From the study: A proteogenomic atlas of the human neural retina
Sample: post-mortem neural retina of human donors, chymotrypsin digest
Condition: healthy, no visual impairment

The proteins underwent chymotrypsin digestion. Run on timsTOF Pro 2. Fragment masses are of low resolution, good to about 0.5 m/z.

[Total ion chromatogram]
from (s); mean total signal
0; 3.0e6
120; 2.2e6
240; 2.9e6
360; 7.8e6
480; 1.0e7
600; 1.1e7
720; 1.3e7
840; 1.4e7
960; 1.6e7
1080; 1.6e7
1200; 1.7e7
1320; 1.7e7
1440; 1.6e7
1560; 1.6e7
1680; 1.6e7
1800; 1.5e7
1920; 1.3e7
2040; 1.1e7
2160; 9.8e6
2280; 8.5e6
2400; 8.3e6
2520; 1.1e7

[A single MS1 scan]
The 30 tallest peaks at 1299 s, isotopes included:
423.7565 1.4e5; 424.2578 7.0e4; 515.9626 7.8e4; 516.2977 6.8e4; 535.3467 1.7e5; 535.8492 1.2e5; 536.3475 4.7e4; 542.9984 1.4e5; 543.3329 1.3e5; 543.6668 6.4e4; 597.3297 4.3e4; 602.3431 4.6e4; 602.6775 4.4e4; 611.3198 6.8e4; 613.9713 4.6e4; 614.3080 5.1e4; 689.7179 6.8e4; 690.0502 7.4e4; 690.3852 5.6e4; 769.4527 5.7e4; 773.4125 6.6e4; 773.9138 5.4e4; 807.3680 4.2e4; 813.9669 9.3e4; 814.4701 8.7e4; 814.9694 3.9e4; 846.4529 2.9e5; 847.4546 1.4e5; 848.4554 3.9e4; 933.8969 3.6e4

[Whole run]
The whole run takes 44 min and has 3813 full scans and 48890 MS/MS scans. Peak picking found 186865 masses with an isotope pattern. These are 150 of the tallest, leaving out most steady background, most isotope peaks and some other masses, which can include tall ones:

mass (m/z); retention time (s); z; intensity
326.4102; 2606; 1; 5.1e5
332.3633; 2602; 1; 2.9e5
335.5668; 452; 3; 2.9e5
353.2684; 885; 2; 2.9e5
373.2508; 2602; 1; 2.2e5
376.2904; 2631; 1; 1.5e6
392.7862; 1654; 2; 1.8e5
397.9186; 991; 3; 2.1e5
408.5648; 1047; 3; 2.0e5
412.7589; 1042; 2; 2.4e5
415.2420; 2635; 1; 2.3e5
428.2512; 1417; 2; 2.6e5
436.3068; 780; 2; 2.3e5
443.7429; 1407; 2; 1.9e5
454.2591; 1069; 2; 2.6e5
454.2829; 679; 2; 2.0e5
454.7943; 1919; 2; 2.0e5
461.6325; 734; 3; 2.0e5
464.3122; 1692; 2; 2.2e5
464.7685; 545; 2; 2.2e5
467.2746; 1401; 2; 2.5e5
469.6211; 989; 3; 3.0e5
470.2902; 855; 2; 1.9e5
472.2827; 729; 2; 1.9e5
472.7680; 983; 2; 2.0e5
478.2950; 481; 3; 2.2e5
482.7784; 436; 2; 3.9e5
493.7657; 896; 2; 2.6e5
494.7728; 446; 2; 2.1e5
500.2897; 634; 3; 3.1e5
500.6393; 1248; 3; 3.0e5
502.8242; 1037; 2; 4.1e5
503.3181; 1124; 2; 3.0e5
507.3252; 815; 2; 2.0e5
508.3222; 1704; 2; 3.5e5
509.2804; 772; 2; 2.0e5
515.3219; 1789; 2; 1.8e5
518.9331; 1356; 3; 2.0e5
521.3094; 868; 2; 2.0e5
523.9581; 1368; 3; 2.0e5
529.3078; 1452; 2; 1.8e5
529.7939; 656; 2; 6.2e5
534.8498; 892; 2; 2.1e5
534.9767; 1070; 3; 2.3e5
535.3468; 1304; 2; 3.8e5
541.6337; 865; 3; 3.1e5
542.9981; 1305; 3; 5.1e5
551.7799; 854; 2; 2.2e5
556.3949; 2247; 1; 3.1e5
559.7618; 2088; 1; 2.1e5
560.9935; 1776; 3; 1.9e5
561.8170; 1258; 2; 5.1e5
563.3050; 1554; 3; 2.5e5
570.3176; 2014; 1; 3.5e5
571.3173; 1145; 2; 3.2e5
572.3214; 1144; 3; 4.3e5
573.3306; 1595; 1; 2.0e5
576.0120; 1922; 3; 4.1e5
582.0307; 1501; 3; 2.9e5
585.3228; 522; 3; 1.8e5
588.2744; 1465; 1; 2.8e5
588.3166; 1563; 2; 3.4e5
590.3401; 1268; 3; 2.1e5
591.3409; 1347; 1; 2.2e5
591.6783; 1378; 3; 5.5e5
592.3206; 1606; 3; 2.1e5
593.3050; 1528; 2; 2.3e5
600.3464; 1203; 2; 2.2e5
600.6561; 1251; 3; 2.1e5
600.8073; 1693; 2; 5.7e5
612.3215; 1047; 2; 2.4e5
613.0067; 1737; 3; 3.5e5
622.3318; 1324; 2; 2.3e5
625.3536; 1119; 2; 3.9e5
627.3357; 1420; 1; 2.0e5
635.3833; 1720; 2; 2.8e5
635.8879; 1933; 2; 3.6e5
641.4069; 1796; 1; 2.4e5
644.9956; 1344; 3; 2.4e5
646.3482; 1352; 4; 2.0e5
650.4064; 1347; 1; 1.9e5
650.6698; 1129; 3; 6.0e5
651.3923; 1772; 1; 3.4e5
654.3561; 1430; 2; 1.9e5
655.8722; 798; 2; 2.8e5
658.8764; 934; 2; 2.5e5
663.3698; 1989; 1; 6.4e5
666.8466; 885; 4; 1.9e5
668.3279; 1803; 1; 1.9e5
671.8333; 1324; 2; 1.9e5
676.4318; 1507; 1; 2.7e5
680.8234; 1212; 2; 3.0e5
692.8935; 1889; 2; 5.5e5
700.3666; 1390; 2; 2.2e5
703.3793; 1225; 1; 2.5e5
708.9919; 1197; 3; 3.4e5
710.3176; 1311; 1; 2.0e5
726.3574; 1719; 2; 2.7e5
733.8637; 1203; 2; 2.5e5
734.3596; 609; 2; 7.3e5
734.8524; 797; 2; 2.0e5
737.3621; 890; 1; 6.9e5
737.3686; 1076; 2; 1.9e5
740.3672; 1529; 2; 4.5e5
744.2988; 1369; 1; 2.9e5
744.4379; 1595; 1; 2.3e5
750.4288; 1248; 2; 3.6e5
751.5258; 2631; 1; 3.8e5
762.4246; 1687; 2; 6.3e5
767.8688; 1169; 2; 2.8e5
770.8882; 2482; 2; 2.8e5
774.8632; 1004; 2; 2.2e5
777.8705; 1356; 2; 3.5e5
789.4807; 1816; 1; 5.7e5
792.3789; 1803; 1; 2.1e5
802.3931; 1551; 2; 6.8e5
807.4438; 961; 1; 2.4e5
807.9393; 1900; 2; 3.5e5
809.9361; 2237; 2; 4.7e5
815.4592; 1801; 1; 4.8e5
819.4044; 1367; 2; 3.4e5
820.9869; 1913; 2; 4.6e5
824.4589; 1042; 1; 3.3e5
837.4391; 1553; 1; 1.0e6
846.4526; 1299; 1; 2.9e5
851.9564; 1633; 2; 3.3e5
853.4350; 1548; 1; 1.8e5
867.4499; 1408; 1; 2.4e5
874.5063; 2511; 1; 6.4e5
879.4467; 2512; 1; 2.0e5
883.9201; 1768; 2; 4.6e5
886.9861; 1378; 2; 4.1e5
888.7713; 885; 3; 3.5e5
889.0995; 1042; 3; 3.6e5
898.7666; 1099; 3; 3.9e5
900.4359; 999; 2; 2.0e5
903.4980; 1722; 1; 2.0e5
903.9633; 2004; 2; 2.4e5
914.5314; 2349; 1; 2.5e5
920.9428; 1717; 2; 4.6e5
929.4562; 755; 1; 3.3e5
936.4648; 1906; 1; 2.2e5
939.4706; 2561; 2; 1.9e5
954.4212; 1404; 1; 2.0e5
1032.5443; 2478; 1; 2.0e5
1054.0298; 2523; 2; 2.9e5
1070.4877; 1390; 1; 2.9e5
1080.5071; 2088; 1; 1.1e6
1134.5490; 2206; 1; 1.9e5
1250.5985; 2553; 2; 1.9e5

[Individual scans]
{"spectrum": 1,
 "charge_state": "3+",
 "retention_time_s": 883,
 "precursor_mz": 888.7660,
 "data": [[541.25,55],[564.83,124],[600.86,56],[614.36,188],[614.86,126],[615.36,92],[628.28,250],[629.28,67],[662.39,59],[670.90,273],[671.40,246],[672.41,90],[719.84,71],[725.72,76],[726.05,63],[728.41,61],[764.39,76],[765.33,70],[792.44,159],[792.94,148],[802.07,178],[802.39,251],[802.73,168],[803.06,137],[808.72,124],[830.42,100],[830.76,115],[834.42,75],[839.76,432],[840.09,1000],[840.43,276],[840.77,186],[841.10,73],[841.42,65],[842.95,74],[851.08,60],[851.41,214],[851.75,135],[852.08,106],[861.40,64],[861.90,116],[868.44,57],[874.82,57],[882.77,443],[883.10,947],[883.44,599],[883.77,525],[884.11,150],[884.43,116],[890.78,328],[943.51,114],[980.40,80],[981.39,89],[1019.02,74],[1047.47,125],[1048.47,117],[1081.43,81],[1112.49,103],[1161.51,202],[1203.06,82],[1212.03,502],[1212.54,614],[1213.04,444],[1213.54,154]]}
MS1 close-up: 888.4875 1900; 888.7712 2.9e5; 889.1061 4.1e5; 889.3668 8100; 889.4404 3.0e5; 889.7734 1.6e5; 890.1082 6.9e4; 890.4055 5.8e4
Putative peptide: IKTVETRDGQVINETSQHHDDLE (0.99)
Source protein: Vimentin (VIM, P08670)
Peak identities:
541.25: y9 2+
564.83: b10 2+
614.36: b11 2+
628.28: y5
629.28: y5 isotope
670.90: b12 2+
792.44: b14 2+
808.72: y21 3+
840.09: b22 3+
842.95: b15 2+
851.41: y22 3+
861.40: y15 2+
883.10: precursor-H2O 3+
943.51: b8
980.40: y8
1019.02: b18 2+
1047.47: y18 2+
1081.43: y9
1112.49: y19 2+
1161.51: y20 2+
1203.06: b21 2+ or y21-H2O 2+
1212.54: y21 2+

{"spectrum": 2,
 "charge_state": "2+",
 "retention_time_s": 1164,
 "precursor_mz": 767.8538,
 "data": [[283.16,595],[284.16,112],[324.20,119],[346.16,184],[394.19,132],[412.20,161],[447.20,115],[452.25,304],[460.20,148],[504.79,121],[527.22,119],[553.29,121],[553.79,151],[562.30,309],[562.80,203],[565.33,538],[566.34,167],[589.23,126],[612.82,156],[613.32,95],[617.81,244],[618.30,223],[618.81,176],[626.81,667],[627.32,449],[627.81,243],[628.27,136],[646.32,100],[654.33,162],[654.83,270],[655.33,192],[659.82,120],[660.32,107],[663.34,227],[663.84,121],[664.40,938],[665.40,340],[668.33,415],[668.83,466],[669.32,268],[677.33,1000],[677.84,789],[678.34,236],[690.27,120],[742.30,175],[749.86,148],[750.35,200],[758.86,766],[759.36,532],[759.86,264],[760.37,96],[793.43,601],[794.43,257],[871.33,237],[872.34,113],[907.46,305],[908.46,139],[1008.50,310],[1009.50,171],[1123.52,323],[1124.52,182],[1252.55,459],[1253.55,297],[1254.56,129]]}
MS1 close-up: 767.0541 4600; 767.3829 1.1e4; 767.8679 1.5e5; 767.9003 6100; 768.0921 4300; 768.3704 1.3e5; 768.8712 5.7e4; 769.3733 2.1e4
Putative peptide: SVHQLVENTDETY (0.99)
Source protein: Tubulin beta-4B chain (TUBB4B, P68371) (or a close relative)
Peak identities:
283.16: y2
324.20: b3
394.19: y3-H2O
412.20: y3
452.25: b4
504.79: b9 2+
527.22: y4
562.30: b10 2+
565.33: b5
566.34: b5 isotope
626.81: b11 2+
628.27: y5
646.32: b6-H2O
664.40: b6
665.40: b6 isotope
677.33: b12 2+
742.30: y6
758.86: precursor-H2O 2+
793.43: b7
794.43: b7 isotope
871.33: y7
872.34: y7 isotope
907.46: b8
908.46: b8 isotope
1008.50: b9
1009.50: b9 isotope
1123.52: b10
1124.52: b10 isotope
1252.55: b11
1253.55: b11 isotope

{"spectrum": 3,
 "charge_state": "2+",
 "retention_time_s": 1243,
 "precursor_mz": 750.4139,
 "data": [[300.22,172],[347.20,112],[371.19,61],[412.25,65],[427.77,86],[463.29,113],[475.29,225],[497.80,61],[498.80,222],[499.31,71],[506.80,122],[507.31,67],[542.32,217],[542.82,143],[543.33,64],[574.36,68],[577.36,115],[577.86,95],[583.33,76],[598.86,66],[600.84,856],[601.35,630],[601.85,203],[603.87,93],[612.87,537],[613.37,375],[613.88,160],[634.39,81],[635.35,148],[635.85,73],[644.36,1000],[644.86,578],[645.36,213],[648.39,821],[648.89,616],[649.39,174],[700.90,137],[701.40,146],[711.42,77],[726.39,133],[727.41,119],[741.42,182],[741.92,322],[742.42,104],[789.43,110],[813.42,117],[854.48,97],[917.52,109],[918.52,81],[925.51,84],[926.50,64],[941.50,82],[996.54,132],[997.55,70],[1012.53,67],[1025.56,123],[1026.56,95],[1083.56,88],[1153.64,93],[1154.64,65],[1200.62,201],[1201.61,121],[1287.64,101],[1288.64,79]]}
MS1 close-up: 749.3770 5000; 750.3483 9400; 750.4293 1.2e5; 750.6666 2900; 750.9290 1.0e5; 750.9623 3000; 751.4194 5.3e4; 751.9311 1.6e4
Putative peptide: VLSPADKTNVKAAW (0.99)
Source protein: Hemoglobin subunit alpha (HBA1, P69905) (or a close relative)
Peak identities:
300.22: b3
347.20: y3
475.29: y4
574.36: y5
583.33: b6
600.84: y11 2+
612.87: b12 2+
644.36: y12 2+
648.39: b13 2+
700.90: y13 2+
711.42: b7
741.42: precursor-H2O 2+
789.43: y7
917.52: y8
918.52: y8 isotope
1025.56: b10
1026.56: b10 isotope
1153.64: b11
1154.64: b11 isotope
1200.62: y11
1201.61: y11 isotope
1287.64: y12
1288.64: y12 isotope

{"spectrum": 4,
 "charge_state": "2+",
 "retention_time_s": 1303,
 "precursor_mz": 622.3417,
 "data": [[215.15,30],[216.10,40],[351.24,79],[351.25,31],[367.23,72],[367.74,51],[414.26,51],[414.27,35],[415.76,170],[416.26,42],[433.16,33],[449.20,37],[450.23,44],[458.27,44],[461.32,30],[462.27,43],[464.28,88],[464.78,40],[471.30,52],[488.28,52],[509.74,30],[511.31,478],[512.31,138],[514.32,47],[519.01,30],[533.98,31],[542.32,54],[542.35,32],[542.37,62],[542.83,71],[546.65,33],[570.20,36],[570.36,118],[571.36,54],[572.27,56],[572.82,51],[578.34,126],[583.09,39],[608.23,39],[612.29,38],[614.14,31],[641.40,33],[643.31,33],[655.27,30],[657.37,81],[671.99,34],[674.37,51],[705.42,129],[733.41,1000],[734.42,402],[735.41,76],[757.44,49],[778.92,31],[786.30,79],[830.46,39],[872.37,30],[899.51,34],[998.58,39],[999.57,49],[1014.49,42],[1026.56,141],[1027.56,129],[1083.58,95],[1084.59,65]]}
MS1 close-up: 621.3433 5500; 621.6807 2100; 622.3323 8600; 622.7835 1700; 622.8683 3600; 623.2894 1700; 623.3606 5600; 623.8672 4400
Putative peptide: SRVQVYPPVGAA (0.99)
Source protein: S-arrestin (SAG, P10523)
Peak identities:
216.10: a2
414.26: y5
415.76: b7 2+
464.28: b8 2+
471.30: b4
511.31: y6
512.31: y6 isotope
542.37: a5
570.36: b5
571.36: b5 isotope
674.37: y7
705.42: a6
733.41: b6
734.42: b6 isotope
830.46: b7
899.51: a8
998.58: a9
1026.56: b9
1083.58: b10
1084.59: b10 isotope

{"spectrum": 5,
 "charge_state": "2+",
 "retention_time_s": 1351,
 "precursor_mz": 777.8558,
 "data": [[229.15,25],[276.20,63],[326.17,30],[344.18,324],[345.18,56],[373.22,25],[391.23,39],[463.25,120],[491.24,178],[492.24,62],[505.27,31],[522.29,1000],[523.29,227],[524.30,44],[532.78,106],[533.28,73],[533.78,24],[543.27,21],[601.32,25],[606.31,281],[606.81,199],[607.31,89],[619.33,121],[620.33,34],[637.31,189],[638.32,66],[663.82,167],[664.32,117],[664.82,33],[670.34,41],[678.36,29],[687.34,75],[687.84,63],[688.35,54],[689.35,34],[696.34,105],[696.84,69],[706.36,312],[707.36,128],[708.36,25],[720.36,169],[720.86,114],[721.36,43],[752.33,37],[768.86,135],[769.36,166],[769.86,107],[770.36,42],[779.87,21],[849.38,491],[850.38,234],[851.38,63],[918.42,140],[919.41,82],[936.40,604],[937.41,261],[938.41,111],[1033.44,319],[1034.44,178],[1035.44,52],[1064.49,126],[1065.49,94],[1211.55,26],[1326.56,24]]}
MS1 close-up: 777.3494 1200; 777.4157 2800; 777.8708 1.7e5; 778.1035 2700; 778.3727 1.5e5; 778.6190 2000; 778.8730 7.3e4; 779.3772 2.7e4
Putative peptide: DLDFKSPDDPSRY (0.99)
Source protein: Alpha-enolase (ENO1, P06733)
Peak identities:
229.15: b2
326.17: b3-H2O
344.18: b3
463.25: a4
491.24: b4
492.24: b4 isotope
505.27: y4-NH3
522.29: y4
523.29: y4 isotope
532.78: y9 2+
601.32: b5-H2O
606.31: y10 2+
619.33: b5
637.31: y5
638.32: y5 isotope
663.82: y11 2+
687.34: b12 2+
706.36: b6
707.36: b6 isotope
720.36: y12 2+
752.33: y6
768.86: precursor-H2O 2+
849.38: y7
850.38: y7 isotope
918.42: b8
936.40: y8
937.41: y8 isotope
1033.44: b9
1034.44: b9 isotope
1064.49: y9
1065.49: y9 isotope
1211.55: y10
1326.56: y11

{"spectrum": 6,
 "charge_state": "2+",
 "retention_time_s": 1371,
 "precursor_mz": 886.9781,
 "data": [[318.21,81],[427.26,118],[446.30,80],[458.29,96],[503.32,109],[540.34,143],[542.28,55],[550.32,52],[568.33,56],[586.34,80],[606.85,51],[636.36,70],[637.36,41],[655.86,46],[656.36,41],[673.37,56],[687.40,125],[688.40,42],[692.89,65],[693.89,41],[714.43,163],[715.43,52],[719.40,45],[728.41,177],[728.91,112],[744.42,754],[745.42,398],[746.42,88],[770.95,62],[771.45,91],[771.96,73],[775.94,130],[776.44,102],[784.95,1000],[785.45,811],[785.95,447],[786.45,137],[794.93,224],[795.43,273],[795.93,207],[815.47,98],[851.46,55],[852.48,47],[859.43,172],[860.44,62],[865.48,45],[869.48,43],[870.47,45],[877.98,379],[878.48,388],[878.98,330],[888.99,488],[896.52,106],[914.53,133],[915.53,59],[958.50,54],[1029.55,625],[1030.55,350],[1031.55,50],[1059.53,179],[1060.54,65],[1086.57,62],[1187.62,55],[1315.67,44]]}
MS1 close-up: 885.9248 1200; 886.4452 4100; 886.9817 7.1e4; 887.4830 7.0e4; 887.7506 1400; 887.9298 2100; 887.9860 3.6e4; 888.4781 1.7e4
Putative peptide: AITATQKTVDGPSGKLW (0.99)
Source protein: Glyceraldehyde-3-phosphate dehydrogenase (GAPDH, P04406)
Peak identities:
318.21: y2
446.30: y3
458.29: b5
503.32: y4
568.33: b6-H2O
586.34: b6
687.40: y6
688.40: y6 isotope
714.43: b7
715.43: b7 isotope
728.41: b15 2+
744.42: y7
745.42: y7 isotope
784.95: b16 2+
794.93: y15 2+
815.47: b8
851.46: y16 2+
859.43: y8
860.44: y8 isotope
877.98: precursor-H2O 2+
896.52: b9-H2O
914.53: b9
915.53: b9 isotope
958.50: y9
1029.55: b10
1030.55: b10 isotope
1059.53: y10
1060.54: y10 isotope
1086.57: b11
1187.62: y11
1315.67: y12

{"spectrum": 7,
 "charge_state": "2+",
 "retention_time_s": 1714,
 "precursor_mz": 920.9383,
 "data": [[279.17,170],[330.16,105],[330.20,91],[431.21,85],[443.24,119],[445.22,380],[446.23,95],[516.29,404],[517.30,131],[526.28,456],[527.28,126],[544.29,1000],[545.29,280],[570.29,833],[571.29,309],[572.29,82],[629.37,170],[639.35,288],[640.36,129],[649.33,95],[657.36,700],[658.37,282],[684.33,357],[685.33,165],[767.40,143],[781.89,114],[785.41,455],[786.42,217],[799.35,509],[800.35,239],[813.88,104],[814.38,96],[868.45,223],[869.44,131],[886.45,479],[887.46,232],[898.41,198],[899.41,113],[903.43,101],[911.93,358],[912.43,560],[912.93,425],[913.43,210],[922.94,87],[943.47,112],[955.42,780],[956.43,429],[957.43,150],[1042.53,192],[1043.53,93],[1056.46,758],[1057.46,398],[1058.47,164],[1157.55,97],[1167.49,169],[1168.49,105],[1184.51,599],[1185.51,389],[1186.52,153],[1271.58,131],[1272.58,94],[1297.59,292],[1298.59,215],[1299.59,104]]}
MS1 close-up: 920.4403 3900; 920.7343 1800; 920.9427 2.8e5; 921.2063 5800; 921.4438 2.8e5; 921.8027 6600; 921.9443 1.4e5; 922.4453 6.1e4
Putative peptide: TLDDVIQTGVDNPGHPY (0.99)
Source protein: Creatine kinase B-type (CKB, P12277)
Peak identities:
279.17: y2
330.16: b3
445.22: b4
446.23: b4 isotope
516.29: a5
526.28: b5-H2O
527.28: b5-H2O isotope
544.29: b5
545.29: b5 isotope
570.29: y5
571.29: y5 isotope
629.37: a6
639.35: b6-H2O
640.36: b6-H2O isotope
649.33: y12 2+
657.36: b6
658.37: b6 isotope
684.33: y6
685.33: y6 isotope
767.40: b7-H2O
781.89: b15 2+
785.41: b7
786.42: b7 isotope
799.35: y7
800.35: y7 isotope
813.88: y15 2+
868.45: b8-H2O
886.45: b8
887.46: b8 isotope
898.41: y8
899.41: y8 isotope
912.43: precursor-H2O 2+
943.47: b9
955.42: y9
956.43: y9 isotope
1042.53: b10
1043.53: b10 isotope
1056.46: y10
1057.46: y10 isotope
1157.55: b11
1167.49: y11-NH3
1168.49: y11-NH3 isotope
1184.51: y11
1185.51: y11 isotope
1271.58: b12
1272.58: b12 isotope
1297.59: y12
1298.59: y12 isotope

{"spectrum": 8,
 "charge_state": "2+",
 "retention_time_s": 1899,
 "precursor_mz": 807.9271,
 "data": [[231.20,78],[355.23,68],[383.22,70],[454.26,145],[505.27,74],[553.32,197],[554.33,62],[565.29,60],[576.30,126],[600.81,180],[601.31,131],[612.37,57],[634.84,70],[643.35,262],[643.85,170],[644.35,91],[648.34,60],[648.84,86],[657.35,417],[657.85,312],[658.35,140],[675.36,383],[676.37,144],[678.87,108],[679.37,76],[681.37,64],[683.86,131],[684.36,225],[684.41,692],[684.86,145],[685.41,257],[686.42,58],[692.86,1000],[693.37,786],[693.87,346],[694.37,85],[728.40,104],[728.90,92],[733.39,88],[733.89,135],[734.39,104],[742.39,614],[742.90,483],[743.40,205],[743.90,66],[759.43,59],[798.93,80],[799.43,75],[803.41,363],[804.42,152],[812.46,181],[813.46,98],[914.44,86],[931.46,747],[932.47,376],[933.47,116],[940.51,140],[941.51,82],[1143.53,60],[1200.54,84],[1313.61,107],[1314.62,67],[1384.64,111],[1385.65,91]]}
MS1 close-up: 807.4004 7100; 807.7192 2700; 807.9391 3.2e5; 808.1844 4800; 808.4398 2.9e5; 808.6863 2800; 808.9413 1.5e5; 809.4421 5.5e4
Putative peptide: GDFGKAVQQPDGLAVL (0.99)
Source protein: Carbonic anhydrase 2 (CA2, P00918)
Peak identities:
231.20: y2
454.26: y5-H2O
505.27: b5
576.30: b6
600.81: b12 2+
657.35: b7-H2O or b13 2+
675.36: b7
676.37: b7 isotope
684.41: y7
692.86: b14 2+
742.39: b15 2+
798.93: precursor-H2O 2+
803.41: b8
804.42: b8 isotope
812.46: y8
813.46: y8 isotope
914.44: b9-NH3
931.46: b9
932.47: b9 isotope
940.51: y9
941.51: y9 isotope
1143.53: b11
1200.54: b12
1313.61: b13
1314.62: b13 isotope
1384.64: b14
1385.65: b14 isotope

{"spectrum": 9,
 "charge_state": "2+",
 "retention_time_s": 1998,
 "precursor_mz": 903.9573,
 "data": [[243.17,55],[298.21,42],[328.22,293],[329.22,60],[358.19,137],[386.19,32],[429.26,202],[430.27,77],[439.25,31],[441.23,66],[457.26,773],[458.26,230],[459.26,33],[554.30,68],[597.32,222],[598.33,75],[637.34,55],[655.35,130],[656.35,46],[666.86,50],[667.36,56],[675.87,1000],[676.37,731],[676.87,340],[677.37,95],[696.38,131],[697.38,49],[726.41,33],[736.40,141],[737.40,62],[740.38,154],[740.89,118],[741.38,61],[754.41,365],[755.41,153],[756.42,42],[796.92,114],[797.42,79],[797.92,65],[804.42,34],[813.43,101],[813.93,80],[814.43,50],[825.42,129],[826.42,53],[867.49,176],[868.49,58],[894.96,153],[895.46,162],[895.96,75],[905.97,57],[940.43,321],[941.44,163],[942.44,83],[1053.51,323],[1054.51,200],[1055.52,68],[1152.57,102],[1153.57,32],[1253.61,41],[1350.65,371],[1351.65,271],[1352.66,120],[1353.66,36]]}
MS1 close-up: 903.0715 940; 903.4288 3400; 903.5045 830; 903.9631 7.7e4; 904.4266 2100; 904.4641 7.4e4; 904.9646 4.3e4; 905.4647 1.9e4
Putative peptide: VDLEPTVIDEVRTGTY (0.99)
Source protein: Tubulin alpha-1A chain (TUBA1A, Q71U36) (or a close relative)
Peak identities:
328.22: b3
429.26: a4
439.25: b4-H2O
441.23: y4
457.26: b4
458.26: b4 isotope
554.30: b5
597.32: y5
598.33: y5 isotope
637.34: b6-H2O
655.35: b6
656.35: b6 isotope
666.86: y12-H2O 2+
675.87: y12 2+
696.38: y6
697.38: y6 isotope
726.41: a7
736.40: b7-H2O
740.38: y13 2+
754.41: b7
755.41: b7 isotope
796.92: y14 2+
813.43: b15 2+
825.42: y7
826.42: y7 isotope
867.49: b8
868.49: b8 isotope
894.96: precursor-H2O 2+
940.43: y8
941.44: y8 isotope
1053.51: y9
1054.51: y9 isotope
1152.57: y10
1153.57: y10 isotope
1253.61: y11
1350.65: y12
1351.65: y12 isotope

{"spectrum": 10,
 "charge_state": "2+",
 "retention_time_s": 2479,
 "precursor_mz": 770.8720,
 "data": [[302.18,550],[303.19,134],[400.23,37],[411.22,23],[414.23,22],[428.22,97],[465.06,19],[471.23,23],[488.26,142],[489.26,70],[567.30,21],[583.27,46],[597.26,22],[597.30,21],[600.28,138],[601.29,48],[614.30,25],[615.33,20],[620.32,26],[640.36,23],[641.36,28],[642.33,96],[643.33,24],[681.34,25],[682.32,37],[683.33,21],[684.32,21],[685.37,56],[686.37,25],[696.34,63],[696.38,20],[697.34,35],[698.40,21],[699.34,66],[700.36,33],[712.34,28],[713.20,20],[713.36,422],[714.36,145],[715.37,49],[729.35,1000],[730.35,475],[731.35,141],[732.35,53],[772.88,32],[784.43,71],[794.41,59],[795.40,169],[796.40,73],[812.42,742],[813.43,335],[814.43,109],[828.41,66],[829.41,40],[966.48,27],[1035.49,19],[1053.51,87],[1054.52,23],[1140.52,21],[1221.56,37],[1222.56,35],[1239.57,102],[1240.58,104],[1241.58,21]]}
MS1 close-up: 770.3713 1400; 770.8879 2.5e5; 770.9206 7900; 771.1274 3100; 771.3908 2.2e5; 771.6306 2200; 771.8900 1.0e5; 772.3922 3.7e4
Putative peptide: IVNGEEAVPGSWPW (0.90)
Source protein: Chymotrypsinogen A (P00766, Bos taurus), a common contaminant
Peak identities:
302.18: y2
471.23: y3-NH3
488.26: y3
642.33: b6
643.33: b6 isotope
685.37: a7
696.34: b7-NH3
712.34: y6-NH3
713.36: b7
714.36: b7 isotope
729.35: y6
730.35: y6 isotope
784.43: a8
794.41: b8-H2O
795.40: b8-NH3
796.40: b8-NH3 isotope
812.42: b8
813.43: b8 isotope
828.41: y7
829.41: y7 isotope
966.48: b10
1035.49: b11-H2O
1053.51: b11
1054.52: b11 isotope
1221.56: b12-H2O
1239.57: b12

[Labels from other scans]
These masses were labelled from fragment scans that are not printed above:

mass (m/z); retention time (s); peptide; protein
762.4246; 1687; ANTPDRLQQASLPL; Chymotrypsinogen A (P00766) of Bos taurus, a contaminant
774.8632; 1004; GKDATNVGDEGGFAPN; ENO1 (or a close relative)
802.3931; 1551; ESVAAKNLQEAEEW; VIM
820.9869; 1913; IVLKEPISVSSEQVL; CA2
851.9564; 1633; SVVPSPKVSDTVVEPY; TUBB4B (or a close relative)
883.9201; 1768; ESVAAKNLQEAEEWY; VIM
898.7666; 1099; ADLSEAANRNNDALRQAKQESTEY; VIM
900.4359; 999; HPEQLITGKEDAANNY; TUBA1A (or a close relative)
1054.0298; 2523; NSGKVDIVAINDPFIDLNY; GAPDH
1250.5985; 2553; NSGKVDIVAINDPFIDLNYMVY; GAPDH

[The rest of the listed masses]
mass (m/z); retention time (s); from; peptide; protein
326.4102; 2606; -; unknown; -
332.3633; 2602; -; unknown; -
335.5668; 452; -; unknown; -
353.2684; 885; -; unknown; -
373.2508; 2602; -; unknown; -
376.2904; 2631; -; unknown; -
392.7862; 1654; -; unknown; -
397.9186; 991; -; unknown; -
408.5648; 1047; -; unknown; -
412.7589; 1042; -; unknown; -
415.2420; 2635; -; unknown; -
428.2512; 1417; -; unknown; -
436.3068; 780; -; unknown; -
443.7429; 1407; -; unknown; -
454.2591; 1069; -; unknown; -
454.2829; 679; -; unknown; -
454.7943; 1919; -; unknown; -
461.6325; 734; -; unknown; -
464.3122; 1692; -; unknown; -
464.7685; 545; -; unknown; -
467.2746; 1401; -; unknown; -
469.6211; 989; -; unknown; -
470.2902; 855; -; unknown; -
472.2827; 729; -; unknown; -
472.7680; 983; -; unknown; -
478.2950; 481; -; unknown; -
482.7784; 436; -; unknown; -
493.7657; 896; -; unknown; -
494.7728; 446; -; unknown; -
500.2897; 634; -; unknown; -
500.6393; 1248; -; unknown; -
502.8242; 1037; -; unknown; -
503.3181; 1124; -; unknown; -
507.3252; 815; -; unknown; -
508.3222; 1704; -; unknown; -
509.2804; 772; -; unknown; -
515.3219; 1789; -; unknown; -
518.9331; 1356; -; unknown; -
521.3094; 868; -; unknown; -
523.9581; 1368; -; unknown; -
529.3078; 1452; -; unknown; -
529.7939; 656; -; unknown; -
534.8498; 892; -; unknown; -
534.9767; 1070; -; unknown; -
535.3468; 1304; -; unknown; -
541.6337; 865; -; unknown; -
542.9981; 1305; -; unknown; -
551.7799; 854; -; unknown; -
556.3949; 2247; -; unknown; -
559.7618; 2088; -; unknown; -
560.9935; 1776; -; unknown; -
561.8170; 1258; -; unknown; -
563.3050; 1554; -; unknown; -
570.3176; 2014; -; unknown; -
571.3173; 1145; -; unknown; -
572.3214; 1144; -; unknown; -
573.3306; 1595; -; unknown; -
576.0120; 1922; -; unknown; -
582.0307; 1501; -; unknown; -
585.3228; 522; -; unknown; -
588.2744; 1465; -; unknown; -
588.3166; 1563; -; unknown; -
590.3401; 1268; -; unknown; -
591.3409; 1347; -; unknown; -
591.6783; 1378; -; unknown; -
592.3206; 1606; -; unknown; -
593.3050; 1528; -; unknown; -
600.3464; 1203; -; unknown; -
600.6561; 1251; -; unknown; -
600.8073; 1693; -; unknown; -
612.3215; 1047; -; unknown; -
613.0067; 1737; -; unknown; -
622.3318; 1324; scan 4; SRVQVYPPVGAA; SAG
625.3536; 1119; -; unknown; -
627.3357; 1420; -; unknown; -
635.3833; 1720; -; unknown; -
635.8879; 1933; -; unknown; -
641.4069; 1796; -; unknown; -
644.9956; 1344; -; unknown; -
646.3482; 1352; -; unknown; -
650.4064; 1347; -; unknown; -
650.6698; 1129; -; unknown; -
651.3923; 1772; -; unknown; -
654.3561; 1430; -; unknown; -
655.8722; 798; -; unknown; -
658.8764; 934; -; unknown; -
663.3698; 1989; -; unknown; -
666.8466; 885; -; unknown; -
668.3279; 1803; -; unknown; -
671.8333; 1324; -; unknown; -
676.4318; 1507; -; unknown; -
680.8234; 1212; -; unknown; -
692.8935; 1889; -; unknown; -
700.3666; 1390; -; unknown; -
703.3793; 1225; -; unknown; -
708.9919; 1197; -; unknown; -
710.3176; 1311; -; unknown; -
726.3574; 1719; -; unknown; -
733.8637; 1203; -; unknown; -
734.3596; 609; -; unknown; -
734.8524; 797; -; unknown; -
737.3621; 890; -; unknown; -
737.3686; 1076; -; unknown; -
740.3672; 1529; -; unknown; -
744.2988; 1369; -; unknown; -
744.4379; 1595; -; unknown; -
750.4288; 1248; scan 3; VLSPADKTNVKAAW; HBA1 (or a close relative)
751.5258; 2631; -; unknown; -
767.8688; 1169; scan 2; SVHQLVENTDETY; TUBB4B (or a close relative)
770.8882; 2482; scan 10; IVNGEEAVPGSWPW; Chymotrypsinogen A (P00766) of Bos taurus, a contaminant
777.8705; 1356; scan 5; DLDFKSPDDPSRY; ENO1
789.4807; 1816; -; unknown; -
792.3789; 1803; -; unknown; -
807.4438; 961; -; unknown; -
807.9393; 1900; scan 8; GDFGKAVQQPDGLAVL; CA2
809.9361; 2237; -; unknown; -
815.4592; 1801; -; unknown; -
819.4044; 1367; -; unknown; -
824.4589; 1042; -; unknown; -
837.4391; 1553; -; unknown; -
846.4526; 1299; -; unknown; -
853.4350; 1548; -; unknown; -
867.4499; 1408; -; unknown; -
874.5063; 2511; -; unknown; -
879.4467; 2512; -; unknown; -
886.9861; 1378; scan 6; AITATQKTVDGPSGKLW; GAPDH
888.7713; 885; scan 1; IKTVETRDGQVINETSQHHDDLE; VIM
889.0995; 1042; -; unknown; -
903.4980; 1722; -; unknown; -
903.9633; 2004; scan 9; VDLEPTVIDEVRTGTY; TUBA1A (or a close relative)
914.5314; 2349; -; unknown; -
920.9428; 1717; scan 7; TLDDVIQTGVDNPGHPY; CKB
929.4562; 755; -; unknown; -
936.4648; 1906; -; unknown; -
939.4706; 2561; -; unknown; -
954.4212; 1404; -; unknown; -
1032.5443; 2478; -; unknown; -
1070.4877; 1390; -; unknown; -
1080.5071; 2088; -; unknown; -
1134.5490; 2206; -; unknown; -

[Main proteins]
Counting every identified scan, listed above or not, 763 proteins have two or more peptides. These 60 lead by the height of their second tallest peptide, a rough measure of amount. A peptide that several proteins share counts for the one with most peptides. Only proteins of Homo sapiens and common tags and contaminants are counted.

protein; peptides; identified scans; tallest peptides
Vimentin (VIM, P08670); 104; 228; 6.8e5 4.6e5 3.9e5
Glyceraldehyde-3-phosphate dehydrogenase (GAPDH, P04406); 142; 483; 4.1e5 3.9e5 3.6e5
Carbonic anhydrase 2 (CA2, P00918); 61; 168; 4.6e5 3.5e5 1.7e5
Tubulin beta-4B chain (TUBB4B, P68371); 84; 203; 3.3e5 2.8e5 1.7e5
Chymotrypsinogen A (P00766, Bos taurus), a common contaminant; 46; 145; 6.3e5 2.8e5 5.6e4
Alpha-enolase (ENO1, P06733); 112; 298; 3.5e5 2.2e5 9.4e4
Tubulin alpha-1A chain (TUBA1A, Q71U36) (or a close relative); 85; 185; 2.4e5 2.0e5 1.5e5
Hemoglobin subunit beta (HBB, P68871); 33; 100; 1.6e5 1.5e5 6.4e4
Calmodulin-1 (CALM1, P0DP23); 14; 48; 1.5e5 1.4e5 7.8e4
Creatine kinase B-type (CKB, P12277); 87; 274; 4.6e5 1.3e5 4.9e4
Gamma-enolase (ENO2, P09104); 35; 81; 1.1e5 9.3e4 5.5e4
S-arrestin (SAG, P10523); 81; 230; 2.3e5 8.8e4 8.0e4
Heterogeneous nuclear ribonucleoproteins A2/B1 (HNRNPA2B1, P22626); 41; 113; 1.6e5 7.5e4 7.1e4
Triosephosphate isomerase (TPI1, P60174); 32; 87; 9.2e4 6.9e4 3.4e4
Parkinson disease protein 7 (PARK7, Q99497); 21; 76; 1.8e5 6.7e4 2.5e4
Tubulin beta-2A chain (TUBB2A, Q13885); 15; 28; 1.2e5 6.6e4 5.5e4
Retinaldehyde-binding protein 1 (RLBP1, P12271); 49; 91; 6.5e4 6.2e4 4.1e4
Interphotoreceptor matrix proteoglycan 2 (IMPG2, Q9BZV3); 33; 93; 7.2e4 5.8e4 3.8e4
Interphotoreceptor matrix proteoglycan 1 (IMPG1, Q17R60); 23; 54; 8.4e4 5.6e4 1.3e4
ATP synthase F(1) complex subunit beta, mitochondrial (ATP5F1B, P06576); 65; 135; 7.5e4 5.5e4 4.8e4
Heterogeneous nuclear ribonucleoprotein D-like (HNRNPDL, O14979); 17; 30; 5.6e4 5.5e4 2.8e4
Nucleophosmin (NPM1, P06748); 13; 33; 8.6e4 5.3e4 1.5e4
Tubulin alpha-1B chain (TUBA1B, P68363) (or a close relative); 5; 5; 6.7e4 5.3e4 5200
Histone H2B type 1-D (H2BC5, P58876); 36; 90; 1.3e5 5.1e4 4.9e4
Nucleolin (NCL, P19338); 30; 46; 5.2e4 4.9e4 3.0e4
Actin, cytoplasmic 1 (ACTB, P60709) (or a close relative); 44; 110; 7.5e4 4.8e4 4.4e4
Cold-inducible RNA-binding protein (CIRBP, Q14011); 8; 20; 8.3e4 4.7e4 7600
Guanine nucleotide-binding protein G(I)/G(S)/G(T) subunit beta-1 (GNB1, P62873); 25; 56; 6.3e4 4.6e4 3.3e4
Phosphatidylethanolamine-binding protein 1 (PEBP1, P30086); 21; 47; 6.7e4 4.6e4 3.2e4
Peroxiredoxin-2 (PRDX2, P32119); 12; 29; 4.7e4 4.4e4 3.0e4
Microtubule-associated protein 2 (MAP2, P11137); 35; 51; 3.2e5 4.1e4 2.2e4
Non-selective voltage-gated ion channel VDAC1 (VDAC1, P21796); 20; 39; 6.2e4 3.9e4 1.9e4
Acidic leucine-rich nuclear phosphoprotein 32 family member A (ANP32A, P39687); 17; 32; 6.8e4 3.9e4 3.6e4
Hemoglobin subunit alpha (HBA1, P69905); 41; 120; 3.6e5 3.8e4 2.8e4
Heterogeneous nuclear ribonucleoproteins C1/C2 (HNRNPC, P07910); 15; 37; 4.3e4 3.8e4 2.6e4
Reticulon-4 (RTN4, Q9NQC3); 27; 42; 6.5e4 3.6e4 2.8e4
Alpha-crystallin B chain (CRYAB, P02511); 20; 43; 1.0e5 3.3e4 3.1e4
Heat shock cognate 71 kDa protein (HSPA8, P11142); 25; 41; 3.7e4 3.2e4 2.3e4
Endoplasmic reticulum chaperone BiP (HSPA5, P11021); 17; 27; 3.9e4 3.2e4 1.9e4
Heterogeneous nuclear ribonucleoprotein D0 (HNRNPD, Q14103); 19; 48; 4.1e4 3.1e4 5100
Recoverin (RCVRN, P35243); 15; 38; 6.1e4 3.1e4 2.6e4
Microtubule-associated protein 1B (MAP1B, P46821); 61; 116; 4.2e4 3.0e4 2.6e4
Lactoylglutathione lyase (GLO1, Q04760); 15; 32; 4.0e4 3.0e4 2.3e4
Dihydropyrimidinase-related protein 2 (DPYSL2, Q16555); 28; 47; 5.2e4 2.9e4 2.4e4
Dihydropteridine reductase (QDPR, P09417); 18; 36; 5.1e4 2.9e4 1.7e4
Lamin-B2 (LMNB2, Q03252); 30; 43; 2.8e4 2.8e4 1.4e4
Glucose-6-phosphate isomerase (GPI, P06744); 23; 36; 4.0e4 2.7e4 1.6e4
Glial fibrillary acidic protein (GFAP, P14136); 32; 65; 3.3e4 2.6e4 1.3e4
Alpha-internexin (INA, Q16352); 27; 42; 6.8e4 2.6e4 1.4e4
Protein SET (SET, Q01105); 16; 38; 6.1e4 2.6e4 1.8e4
RNA-binding protein FUS (FUS, P35637); 20; 35; 3.5e4 2.6e4 1.5e4
Superoxide dismutase [Cu-Zn] (SOD1, P00441); 12; 31; 5.4e5 2.6e4 2.6e4
RNA-binding motif protein, X chromosome (RBMX, P38159); 12; 21; 6.1e4 2.4e4 5100
Heterogeneous nuclear ribonucleoprotein K (HNRNPK, P61978); 19; 35; 5.9e4 2.3e4 1.8e4
Cellular retinoic acid-binding protein 1 (CRABP1, P29762); 16; 32; 3.5e4 2.3e4 1.7e4
A-kinase anchor protein 12 (AKAP12, Q02952); 35; 59; 2.6e4 2.2e4 1.7e4
Transaldolase (TALDO1, P37837); 25; 44; 3.3e4 2.2e4 2.1e4
Peroxiredoxin-6 (PRDX6, P30041); 12; 22; 3.7e4 2.2e4 1.2e4
Synaptic vesicle membrane protein VAT-1 homolog-like (VAT1L, Q9HCJ6); 13; 20; 2.9e4 2.2e4 4600
14-3-3 protein beta/alpha (YWHAB, P31946); 12; 20; 6.6e4 2.2e4 1.4e4